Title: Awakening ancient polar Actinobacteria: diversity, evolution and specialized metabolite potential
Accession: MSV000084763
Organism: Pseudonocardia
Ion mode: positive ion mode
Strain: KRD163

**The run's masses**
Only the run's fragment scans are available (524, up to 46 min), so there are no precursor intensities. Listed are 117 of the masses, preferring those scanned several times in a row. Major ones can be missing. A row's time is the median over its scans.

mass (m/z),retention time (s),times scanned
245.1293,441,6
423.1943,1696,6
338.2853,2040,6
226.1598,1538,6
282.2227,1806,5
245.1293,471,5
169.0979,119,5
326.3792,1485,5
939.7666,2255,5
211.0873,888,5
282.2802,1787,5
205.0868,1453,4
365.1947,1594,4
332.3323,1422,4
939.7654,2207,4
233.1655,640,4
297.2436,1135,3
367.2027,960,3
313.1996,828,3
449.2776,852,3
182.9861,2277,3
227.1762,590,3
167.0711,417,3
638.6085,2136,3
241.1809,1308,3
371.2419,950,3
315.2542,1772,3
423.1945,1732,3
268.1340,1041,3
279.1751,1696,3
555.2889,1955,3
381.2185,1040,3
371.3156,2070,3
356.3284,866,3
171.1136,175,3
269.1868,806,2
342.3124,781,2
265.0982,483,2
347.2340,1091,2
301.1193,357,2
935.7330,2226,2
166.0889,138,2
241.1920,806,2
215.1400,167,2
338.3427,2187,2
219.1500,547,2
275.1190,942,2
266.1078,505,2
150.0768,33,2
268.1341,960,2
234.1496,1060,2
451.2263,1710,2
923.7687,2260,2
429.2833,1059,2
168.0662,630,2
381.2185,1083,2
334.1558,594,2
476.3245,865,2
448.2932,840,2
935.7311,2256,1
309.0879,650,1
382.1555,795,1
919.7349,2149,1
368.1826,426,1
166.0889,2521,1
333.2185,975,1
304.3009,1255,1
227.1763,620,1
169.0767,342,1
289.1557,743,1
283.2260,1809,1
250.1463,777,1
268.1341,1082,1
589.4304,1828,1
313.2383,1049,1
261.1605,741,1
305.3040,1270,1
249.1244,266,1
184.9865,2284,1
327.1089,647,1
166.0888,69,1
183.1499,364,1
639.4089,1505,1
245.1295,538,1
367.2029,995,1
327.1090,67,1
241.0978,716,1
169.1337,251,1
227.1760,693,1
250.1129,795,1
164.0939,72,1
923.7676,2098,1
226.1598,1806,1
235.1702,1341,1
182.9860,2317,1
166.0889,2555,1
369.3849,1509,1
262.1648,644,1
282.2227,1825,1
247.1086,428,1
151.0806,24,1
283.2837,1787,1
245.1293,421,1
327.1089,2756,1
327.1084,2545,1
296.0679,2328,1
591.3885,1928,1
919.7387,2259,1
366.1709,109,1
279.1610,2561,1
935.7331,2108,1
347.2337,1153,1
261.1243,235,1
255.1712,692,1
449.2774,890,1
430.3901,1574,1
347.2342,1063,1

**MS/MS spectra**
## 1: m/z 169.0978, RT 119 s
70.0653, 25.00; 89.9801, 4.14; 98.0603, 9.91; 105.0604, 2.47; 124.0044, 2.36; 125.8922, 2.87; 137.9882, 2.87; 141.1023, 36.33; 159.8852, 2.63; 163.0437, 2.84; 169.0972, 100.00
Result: C8H13N2O2+; most likely C8H12N2O2 as [M+H]+. No structure assigned. Class: Carboxylic acids and derivatives.
Peak assignments:
m/z 70.0653 C4H8N+ (loss of C4H5NO2)
m/z 98.0603 C5H8NO+ (loss of C3H5NO)
m/z 141.1023 C7H13N2O+ (loss of CO)
m/z 169.0972 C8H13N2O2+ (precursor)
Structure candidates for C8H12N2O2 [M+H]+, most likely first:
Cyclo(-Ala-Pro), CC1N=C(O)C2CCCN2C1=O (0.44)
something else (0.56)

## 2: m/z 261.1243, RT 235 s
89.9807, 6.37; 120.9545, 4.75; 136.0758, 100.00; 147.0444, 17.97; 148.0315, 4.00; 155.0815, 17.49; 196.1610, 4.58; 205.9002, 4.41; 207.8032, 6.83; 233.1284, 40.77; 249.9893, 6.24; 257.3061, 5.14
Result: [M+H]+ of C14H16N2O3; probably cyclo(tyrosyl-prolyl), O=C1NC(Cc2ccc(O)cc2)C(=O)N2CCCC12 or a near isomer. Class: Carboxylic acids and derivatives.
Peak assignments:
m/z 136.0758 C8H10NO+
m/z 147.0444 C9H7O2+
m/z 155.0815 C7H11N2O2+
m/z 233.1284 C13H17N2O2+ (loss of CO)

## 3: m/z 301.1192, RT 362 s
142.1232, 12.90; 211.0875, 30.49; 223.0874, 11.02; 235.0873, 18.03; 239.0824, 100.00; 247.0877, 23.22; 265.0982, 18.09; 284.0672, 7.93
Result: Tentatively 3,4,5-trihydroxy-1-(9H-pyrido[3,4-b]indol-1-yl)pentan-1-one, O=C(CC(O)C(O)CO)c1nccc2c1[nH]c1ccccc12 (C16H16N2O4, [M+H]+). Class: Harmala alkaloids.
Peak assignments:
m/z 211.0875 C13H11N2O+ (loss of C3H6O3)
m/z 223.0874 C14H11N2O+ (loss of C2H6O3)
m/z 235.0873 C15H11N2O+
m/z 239.0824 C14H11N2O2+ (loss of C2H6O2)
m/z 247.0877 C16H11N2O+ (loss of 3 H2O)
m/z 265.0982 C16H13N2O2+ (loss of 2 H2O)
Structure candidates for C16H16N2O4 [M+H]+, most likely first:
3,4,5-trihydroxy-1-(9H-pyrido[3,4-b]indol-1-yl)pentan-1-one, O=C(CC(O)C(O)CO)c1nccc2c1[nH]c1ccccc12 (0.54)
3,4,5-trihydroxy-2-(9H-pyrido[3,4-b]indol-1-yl)pentanal, O=CC(c1nccc2c1[nH]c1ccccc12)C(O)C(O)CO (0.08)
something else (0.38)

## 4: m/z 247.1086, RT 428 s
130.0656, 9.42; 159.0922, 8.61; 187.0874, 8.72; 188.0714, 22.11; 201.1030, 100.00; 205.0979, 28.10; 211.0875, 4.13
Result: Neutral formula C13H14N2O3 ([M+H]+); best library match N-Acetyltryptophan, SMILES CC(=O)NC(Cc1c[nH]c2ccccc12)C(=O)O. (Organic acids and derivatives / Carboxylic acids and derivatives).
Peak assignments:
m/z 130.0656 C9H8N+ indolylmethyl (quinolinium)
m/z 159.0922 C10H11N2+ tryptophan immonium
m/z 187.0874 C11H11N2O+ (loss of C2H4O2)
m/z 188.0714 C11H10NO2+ (piece *C(Cc1c[nH]c2ccccc12)C(=O)O)
m/z 201.1030 C12H13N2O+ (loss of CH2O2)
m/z 205.0979 C11H13N2O2+ (loss of C2H2O)
m/z 211.0875 C13H11N2O+ (loss of 2 H2O)

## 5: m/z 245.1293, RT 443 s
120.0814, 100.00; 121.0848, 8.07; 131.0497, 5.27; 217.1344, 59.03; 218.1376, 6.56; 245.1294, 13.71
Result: [M+H]+ of C14H16N2O2: cyclo(L-Phe-D-Pro), O=C1NC(Cc2ccccc2)C(=O)N2CCCC12, or an isomer much like it. Class: Carboxylic acids and derivatives.
Peak assignments:
m/z 120.0814 C8H10N+
m/z 131.0497 C9H7O+
m/z 217.1344 C13H17N2O+ (loss of CO)
m/z 245.1294 C14H17N2O2+ (precursor)

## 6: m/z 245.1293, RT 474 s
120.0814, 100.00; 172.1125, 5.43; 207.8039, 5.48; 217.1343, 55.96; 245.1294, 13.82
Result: [M+H]+ of C14H16N2O2: cyclo(L-Phe-D-Pro), O=C1NC(Cc2ccccc2)C(=O)N2CCCC12, or an isomer much like it. Class: Carboxylic acids and derivatives.
Peak assignments:
m/z 120.0814 C8H10N+
m/z 172.1125 C12H14N+ (loss of C2H3NO2)
m/z 217.1343 C13H17N2O+ (loss of CO)
m/z 245.1294 C14H17N2O2+ (precursor)

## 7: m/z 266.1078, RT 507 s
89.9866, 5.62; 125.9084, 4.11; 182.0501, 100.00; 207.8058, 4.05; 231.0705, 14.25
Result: [M+H]+ of C11H15N5OS, probably CSc1nc(NCC=C(C)CO)c2[nH]cnc2n1. Class: Imidazopyrimidines. A better scan would help confirm this.
Peak assignments:
m/z 182.0501 C6H8N5S+ (piece *Nc1nc(SC)nc2nc[nH]c12)
m/z 231.0705 C11H11N4S+ (loss of H2O + NH3)
Structure candidates for C11H15N5OS [M+H]+, most likely first:
CSc1nc(NCC=C(C)CO)c2[nH]cnc2n1 (0.74)
something else (0.26)

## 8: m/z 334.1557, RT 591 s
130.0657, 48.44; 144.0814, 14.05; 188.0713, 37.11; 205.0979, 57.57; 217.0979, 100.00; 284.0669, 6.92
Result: [M+H]+ of C20H19N3O2; probably O=C(O)C(Cc1c[nH]c2ccccc12)NCc1c[nH]c2ccccc12 or a near isomer. Class: Indoles and derivatives.
Peak assignments:
m/z 130.0657 C9H8N+
m/z 144.0814 C10H10N+
m/z 188.0713 C11H10NO2+
m/z 205.0979 C11H13N2O2+
m/z 217.0979 C12H13N2O2+
Structure candidates for C20H19N3O2 [M+H]+, most likely first:
O=C(O)C(Cc1c[nH]c2ccccc12)NCc1c[nH]c2ccccc12 (0.41)
something else (0.59)

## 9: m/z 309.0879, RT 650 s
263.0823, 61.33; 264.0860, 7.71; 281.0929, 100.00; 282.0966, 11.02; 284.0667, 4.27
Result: [M+H]+ of C17H12N2O4, probably Flazin, O=C(O)c1cc2c([nH]c3ccccc32)c(-c2ccc(CO)o2)n1.
Peak assignments:
m/z 263.0823 C16H11N2O2+ (loss of CH2O2)
m/z 281.0929 C16H13N2O3+ (loss of CO)
Structure candidates for C17H12N2O4 [M+H]+, most likely first:
Flazin, O=C(O)c1cc2c([nH]c3ccccc32)c(-c2ccc(CO)o2)n1 (0.76)
something else (0.24)

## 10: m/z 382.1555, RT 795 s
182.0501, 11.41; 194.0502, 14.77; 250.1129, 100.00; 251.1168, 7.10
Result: [M+H]+ of C16H23N5O4S, probably CSc1nc(NCC=C(C)C)c2ncn(C3OC(CO)C(O)C3O)c2n1. Class: Purine nucleosides.
Peak assignments:
m/z 182.0501 C6H8N5S+
m/z 194.0502 C7H8N5S+
m/z 250.1129 C11H16N5S+ (piece *n1cnc2c(NCC=C(C)C)nc(SC)nc21)
Structure candidates for C16H23N5O4S [M+H]+, most likely first:
CSc1nc(NCC=C(C)C)c2ncn(C3OC(CO)C(O)C3O)c2n1 (0.74)
something else (0.26)

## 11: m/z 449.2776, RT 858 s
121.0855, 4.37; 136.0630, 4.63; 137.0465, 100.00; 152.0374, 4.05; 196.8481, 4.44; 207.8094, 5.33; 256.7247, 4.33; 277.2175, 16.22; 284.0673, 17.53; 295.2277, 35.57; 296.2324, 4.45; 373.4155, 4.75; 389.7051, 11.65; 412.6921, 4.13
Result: C23H37N4O5+; most likely C23H36N4O5 as [M+H]+. No structure assigned.
Peak assignments:
m/z 121.0855 C5H13O3+
m/z 137.0465 C5H5N4O+
m/z 277.2175 C18H29O2+
m/z 295.2277 C18H31O3+

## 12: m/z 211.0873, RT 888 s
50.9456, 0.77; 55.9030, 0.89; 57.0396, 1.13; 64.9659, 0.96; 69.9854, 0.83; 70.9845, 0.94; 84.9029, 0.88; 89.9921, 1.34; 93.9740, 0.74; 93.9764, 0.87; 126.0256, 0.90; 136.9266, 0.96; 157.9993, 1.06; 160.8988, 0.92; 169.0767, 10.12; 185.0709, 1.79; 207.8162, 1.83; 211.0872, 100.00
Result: C13H11N2O+; most likely C13H10N2O as [M+H]+. No structure assigned.
Peak assignments:
m/z 169.0767 C11H9N2+ (loss of C2H2O)
m/z 185.0709 C11H9N2O+ (loss of C2H2)
m/z 211.0872 C13H11N2O+ (precursor)
Structure candidates for C13H10N2O [M+H]+, most likely first:
1-acetyl beta carboline, CC(=O)c1nccc2c1[nH]c1ccccc12 (0.11)
1-(9H-pyrido[3,4-b]indol-3-yl)ethanone, CC(=O)c1cc2c(cn1)[nH]c1ccccc12 (0.03)
1-pyrido[4,3-b]indol-5-ylethanone, CC(=O)n1c2ccccc2c2cnccc21 (0.03)
something else (0.83)

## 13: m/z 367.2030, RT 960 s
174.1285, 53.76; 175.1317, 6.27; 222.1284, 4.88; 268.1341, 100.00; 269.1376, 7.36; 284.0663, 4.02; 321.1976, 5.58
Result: C22H27N2O3+; most likely C22H26N2O3 as [M+H]+. No structure assigned. Class: Carboxylic acids and derivatives.
Peak assignments:
m/z 174.1285 C12H16N+
m/z 222.1284 C16H16N+
m/z 268.1341 C17H18NO2+ (loss of C5H9NO)
m/z 321.1976 C21H25N2O+ (loss of CH2O2)
Structure candidates for C22H26N2O3 [M+H]+, most likely first:
O=C(O)C(Cc1ccccc1)NC(Cc1ccccc1)C(=O)N1CCCC1 (in silico) (0.11)
CC(C)C(N)C(=O)N1Cc2ccccc2CC1C(=O)OCc1ccccc1 (0.05)
something else (0.84)

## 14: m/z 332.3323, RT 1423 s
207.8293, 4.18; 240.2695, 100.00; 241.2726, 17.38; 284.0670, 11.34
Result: [M]+ of C23H42N; probably Benzyl-dimethyl-tetradecylammonium, CCCCCCCCCCCCCC[N+](C)(C)Cc1ccccc1 or a near isomer. Class: Benzene and substituted derivatives. A better scan would help confirm this.
Peak assignments:
m/z 240.2695 C16H34N+ (loss of C7H8)

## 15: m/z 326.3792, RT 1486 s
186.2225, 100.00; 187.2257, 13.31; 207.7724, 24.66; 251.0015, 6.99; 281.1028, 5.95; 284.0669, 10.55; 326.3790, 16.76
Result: C22H48N+; most likely C22H48N as [M]+. No structure assigned. Class: Organonitrogen compounds.
Peak assignments:
m/z 186.2225 C12H28N+
m/z 326.3790 C22H48N+ (precursor)

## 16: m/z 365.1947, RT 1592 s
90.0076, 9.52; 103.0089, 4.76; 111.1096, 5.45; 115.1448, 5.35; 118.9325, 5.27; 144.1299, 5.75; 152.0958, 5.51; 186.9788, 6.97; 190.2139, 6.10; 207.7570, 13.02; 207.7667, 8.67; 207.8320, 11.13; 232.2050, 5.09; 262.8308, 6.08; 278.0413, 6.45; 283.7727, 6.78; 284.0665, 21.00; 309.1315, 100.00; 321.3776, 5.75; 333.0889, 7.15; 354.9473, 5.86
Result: C18H30NaO6+; most likely C18H30O6 as [M+Na]+. No structure assigned. A better scan would help confirm this.
Peak assignments:
m/z 309.1315 C14H22NaO6+ (loss of C4H8)
Structure candidates for C18H30O6 [M+Na]+, most likely first:
tributyl (Z)-prop-1-ene-1,2,3-tricarboxylate, CCCCOC(=O)C=C(CC(=O)OCCCC)C(=O)OCCCC (0.26)
tris(2-methylpropyl) (E)-prop-1-ene-1,2,3-tricarboxylate, CC(C)COC(=O)C=C(CC(=O)OCC(C)C)C(=O)OCC(C)C (0.06)
tributyl cyclopropane-1,2,3-tricarboxylate, CCCCOC(=O)C1C(C(=O)OCCCC)C1C(=O)OCCCC (0.06)
tris(2-methylpropyl) cyclopropane-1,2,3-tricarboxylate, CC(C)COC(=O)C1C(C(=O)OCC(C)C)C1C(=O)OCC(C)C (0.03)
something else (0.59)

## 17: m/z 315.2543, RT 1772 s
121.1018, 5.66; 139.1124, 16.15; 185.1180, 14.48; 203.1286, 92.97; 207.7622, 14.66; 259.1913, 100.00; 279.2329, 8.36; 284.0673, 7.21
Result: [M+H]+ of C18H34O4. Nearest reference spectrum Dibutyl sebacate, CCCCOC(=O)CCCCCCCCC(=O)OCCCC; the fit is partial, so an isomer is as likely. (Lipids and lipid-like molecules / Fatty Acyls).
Peak assignments:
m/z 121.1018 C9H13+
m/z 139.1124 C9H15O+
m/z 185.1180 C10H17O3+
m/z 203.1286 C10H19O4+
m/z 259.1913 C14H27O4+ (loss of C4H8)

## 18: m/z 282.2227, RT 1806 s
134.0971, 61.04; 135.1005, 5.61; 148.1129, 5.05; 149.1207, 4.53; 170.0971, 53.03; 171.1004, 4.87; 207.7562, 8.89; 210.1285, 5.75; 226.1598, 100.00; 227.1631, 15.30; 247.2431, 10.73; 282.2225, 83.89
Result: C20H28N+; most likely C20H27N as [M+H]+. No structure assigned. Class: Benzene and substituted derivatives.
Peak assignments:
m/z 134.0971 C9H12N+
m/z 148.1129 C10H14N+
m/z 170.0971 C12H12N+
m/z 210.1285 C15H16N+ (loss of C5H12)
m/z 226.1598 C16H20N+ (loss of C4H8)
m/z 282.2225 C20H28N+ (precursor)
Structure candidates for C20H27N [M+H]+, most likely first:
DBDPA, CC(C)(C)c1ccc(Nc2ccc(C(C)(C)C)cc2)cc1 (0.29)
something else (0.71)

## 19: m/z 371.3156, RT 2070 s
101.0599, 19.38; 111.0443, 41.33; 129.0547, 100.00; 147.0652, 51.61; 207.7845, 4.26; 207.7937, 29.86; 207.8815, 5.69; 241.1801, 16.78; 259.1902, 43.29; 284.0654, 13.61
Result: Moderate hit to Di(2-ethylhexyl) adipate, CCCCC(CC)COC(=O)CCCCC(=O)OCC(CC)CCCC; C22H42O4 as [M+H]+. The formula is firmer than the structure. Class: Lipids and lipid-like molecules / Fatty Acyls.
Peak assignments:
m/z 101.0599 C5H9O2+
m/z 111.0443 C6H7O2+
m/z 129.0547 C6H9O3+
m/z 147.0652 C6H11O4+
m/z 241.1801 C14H25O3+
m/z 259.1902 C14H27O4+

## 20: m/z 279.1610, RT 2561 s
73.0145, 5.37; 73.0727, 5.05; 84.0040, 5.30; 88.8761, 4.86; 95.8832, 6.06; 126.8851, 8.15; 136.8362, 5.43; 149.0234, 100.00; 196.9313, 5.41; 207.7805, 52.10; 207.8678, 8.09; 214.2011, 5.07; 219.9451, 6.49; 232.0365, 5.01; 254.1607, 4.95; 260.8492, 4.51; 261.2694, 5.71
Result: [M+H]+ of C16H22O4; a weak lead is Dibutyl phthalate, CCCCOC(=O)c1ccccc1C(=O)OCCCC or something close to it. Class: Benzene and substituted derivatives. A better scan would help confirm this.
Peak assignments:
m/z 149.0234 C8H5O3+
Structure candidates for C16H22O4 [M+H]+, most likely first:
Dibutyl phthalate, CCCCOC(=O)c1ccccc1C(=O)OCCCC (0.31)
Butyl isobutyl phthalate, CCCCOC(=O)c1ccccc1C(=O)OCC(C)C (0.07)
Diisobutyl phthalate, CC(C)COC(=O)c1ccccc1C(=O)OCC(C)C (0.05)
Octyl hydrogen phthalate, CCCCCCCCOC(=O)c1ccccc1C(=O)O (0.04)
something else (0.53)

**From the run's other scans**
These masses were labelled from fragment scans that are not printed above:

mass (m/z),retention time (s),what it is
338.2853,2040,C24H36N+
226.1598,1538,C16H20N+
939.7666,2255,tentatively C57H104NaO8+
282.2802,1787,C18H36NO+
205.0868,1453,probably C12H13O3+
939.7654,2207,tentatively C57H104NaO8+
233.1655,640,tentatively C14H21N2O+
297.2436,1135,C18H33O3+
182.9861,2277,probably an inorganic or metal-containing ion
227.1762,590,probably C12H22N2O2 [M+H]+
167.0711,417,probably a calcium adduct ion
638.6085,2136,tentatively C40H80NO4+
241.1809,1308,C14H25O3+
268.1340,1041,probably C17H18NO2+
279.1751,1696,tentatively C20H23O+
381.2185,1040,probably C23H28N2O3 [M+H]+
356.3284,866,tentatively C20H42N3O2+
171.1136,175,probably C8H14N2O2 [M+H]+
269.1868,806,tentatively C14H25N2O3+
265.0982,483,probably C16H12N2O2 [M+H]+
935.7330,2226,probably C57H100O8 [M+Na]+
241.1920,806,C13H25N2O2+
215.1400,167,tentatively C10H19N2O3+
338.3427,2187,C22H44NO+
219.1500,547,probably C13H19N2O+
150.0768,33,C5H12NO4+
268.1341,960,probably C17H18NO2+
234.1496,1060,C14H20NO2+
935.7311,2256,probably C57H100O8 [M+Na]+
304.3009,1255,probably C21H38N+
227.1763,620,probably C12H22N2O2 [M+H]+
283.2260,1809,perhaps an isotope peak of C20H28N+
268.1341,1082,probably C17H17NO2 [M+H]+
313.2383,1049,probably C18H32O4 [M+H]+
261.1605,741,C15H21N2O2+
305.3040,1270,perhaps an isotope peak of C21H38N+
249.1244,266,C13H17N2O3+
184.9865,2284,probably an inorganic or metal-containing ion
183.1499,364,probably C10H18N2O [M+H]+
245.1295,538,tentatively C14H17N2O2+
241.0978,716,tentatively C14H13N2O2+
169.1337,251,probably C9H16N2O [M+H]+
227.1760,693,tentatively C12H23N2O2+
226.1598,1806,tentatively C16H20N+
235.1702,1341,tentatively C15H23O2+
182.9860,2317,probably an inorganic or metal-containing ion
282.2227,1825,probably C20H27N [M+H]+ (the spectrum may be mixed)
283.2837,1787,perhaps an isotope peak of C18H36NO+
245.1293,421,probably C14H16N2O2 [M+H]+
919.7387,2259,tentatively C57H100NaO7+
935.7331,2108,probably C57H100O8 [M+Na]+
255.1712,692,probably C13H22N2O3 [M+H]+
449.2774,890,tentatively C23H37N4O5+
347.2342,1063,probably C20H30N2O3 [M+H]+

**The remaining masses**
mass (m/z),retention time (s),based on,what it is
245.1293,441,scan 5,"cyclo(L-Phe-D-Pro) or an isomer, C14H16N2O2 [M+H]+"
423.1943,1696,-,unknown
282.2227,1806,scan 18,probably C20H27N [M+H]+
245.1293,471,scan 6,"cyclo(L-Phe-D-Pro) or an isomer, C14H16N2O2 [M+H]+"
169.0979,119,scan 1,probably C8H12N2O2 [M+H]+
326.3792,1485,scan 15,probably C22H48N [M]+
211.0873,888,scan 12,probably C13H10N2O [M+H]+
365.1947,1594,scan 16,probably C18H30O6 [M+Na]+
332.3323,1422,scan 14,"likely Benzyl-dimethyl-tetradecylammonium or an isomer, C23H42N [M]+, usually a lab contaminant"
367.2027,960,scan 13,probably C22H26N2O3 [M+H]+
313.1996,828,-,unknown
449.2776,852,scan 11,probably C23H36N4O5 [M+H]+
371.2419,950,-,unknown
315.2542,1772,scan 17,"tentatively Dibutyl sebacate or an isomer, C18H34O4 [M+H]+, usually a lab contaminant"
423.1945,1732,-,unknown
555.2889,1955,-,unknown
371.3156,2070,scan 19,"tentatively Di(2-ethylhexyl) adipate or an isomer, C22H42O4 [M+H]+, usually a lab contaminant"
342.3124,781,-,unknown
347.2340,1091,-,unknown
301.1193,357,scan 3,"tentatively 3,4,5-trihydroxy-1-(9H-pyrido[3,4-b]indol-1-yl)pentan-1-one, C16H16N2O4 [M+H]+"
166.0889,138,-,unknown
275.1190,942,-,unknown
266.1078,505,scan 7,"likely CSc1nc(NCC=C(C)CO)c2[nH]cnc2n1, C11H15N5OS [M+H]+"
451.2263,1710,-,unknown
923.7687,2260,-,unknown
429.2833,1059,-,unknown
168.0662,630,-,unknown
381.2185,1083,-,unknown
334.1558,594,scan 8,"likely O=C(O)C(Cc1c[nH]c2ccccc12)NCc1c[nH]c2ccccc12 or an isomer, C20H19N3O2 [M+H]+"
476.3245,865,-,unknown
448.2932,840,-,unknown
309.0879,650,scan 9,"likely Flazin, C17H12N2O4 [M+H]+"
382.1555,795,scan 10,"likely CSc1nc(NCC=C(C)C)c2ncn(C3OC(CO)C(O)C3O)c2n1, C16H23N5O4S [M+H]+"
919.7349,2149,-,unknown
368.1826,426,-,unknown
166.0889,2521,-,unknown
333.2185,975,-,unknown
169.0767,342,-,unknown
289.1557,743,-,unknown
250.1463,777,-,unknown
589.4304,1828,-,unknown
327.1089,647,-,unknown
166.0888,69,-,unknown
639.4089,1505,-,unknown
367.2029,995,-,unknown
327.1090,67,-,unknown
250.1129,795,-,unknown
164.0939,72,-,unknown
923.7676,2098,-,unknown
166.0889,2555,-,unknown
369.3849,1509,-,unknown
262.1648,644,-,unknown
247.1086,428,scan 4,"putatively N-Acetyltryptophan, C13H14N2O3 [M+H]+"
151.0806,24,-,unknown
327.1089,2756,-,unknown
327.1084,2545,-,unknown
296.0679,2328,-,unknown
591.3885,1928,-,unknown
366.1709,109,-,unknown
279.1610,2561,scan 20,"tentatively Dibutyl phthalate or an isomer, C16H22O4 [M+H]+, usually a lab contaminant"
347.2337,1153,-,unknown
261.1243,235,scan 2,"likely cyclo(tyrosyl-prolyl) or an isomer, C14H16N2O3 [M+H]+"
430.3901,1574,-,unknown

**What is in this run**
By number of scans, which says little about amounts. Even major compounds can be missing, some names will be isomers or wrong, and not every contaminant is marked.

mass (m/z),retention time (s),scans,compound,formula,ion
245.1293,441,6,cyclo(L-Phe-D-Pro) or an isomer,C14H16N2O2,[M+H]+
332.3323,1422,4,"likely Benzyl-dimethyl-tetradecylammonium or an isomer, usually a lab contaminant",C23H42N,[M]+
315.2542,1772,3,"tentatively Dibutyl sebacate or an isomer, usually a lab contaminant",C18H34O4,[M+H]+
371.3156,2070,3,"tentatively Di(2-ethylhexyl) adipate or an isomer, usually a lab contaminant",C22H42O4,[M+H]+
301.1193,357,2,"tentatively 3,4,5-trihydroxy-1-(9H-pyrido[3,4-b]indol-1-yl)pentan-1-one",C16H16N2O4,[M+H]+
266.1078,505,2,likely CSc1nc(NCC=C(C)CO)c2[nH]cnc2n1,C11H15N5OS,[M+H]+
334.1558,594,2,likely O=C(O)C(Cc1c[nH]c2ccccc12)NCc1c[nH]c2ccccc12 or an isomer,C20H19N3O2,[M+H]+
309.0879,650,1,likely Flazin,C17H12N2O4,[M+H]+
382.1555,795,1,likely CSc1nc(NCC=C(C)C)c2ncn(C3OC(CO)C(O)C3O)c2n1,C16H23N5O4S,[M+H]+
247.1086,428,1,putatively N-Acetyltryptophan,C13H14N2O3,[M+H]+
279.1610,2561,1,"tentatively Dibutyl phthalate or an isomer, usually a lab contaminant",C16H22O4,[M+H]+
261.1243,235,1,likely cyclo(tyrosyl-prolyl) or an isomer,C14H16N2O3,[M+H]+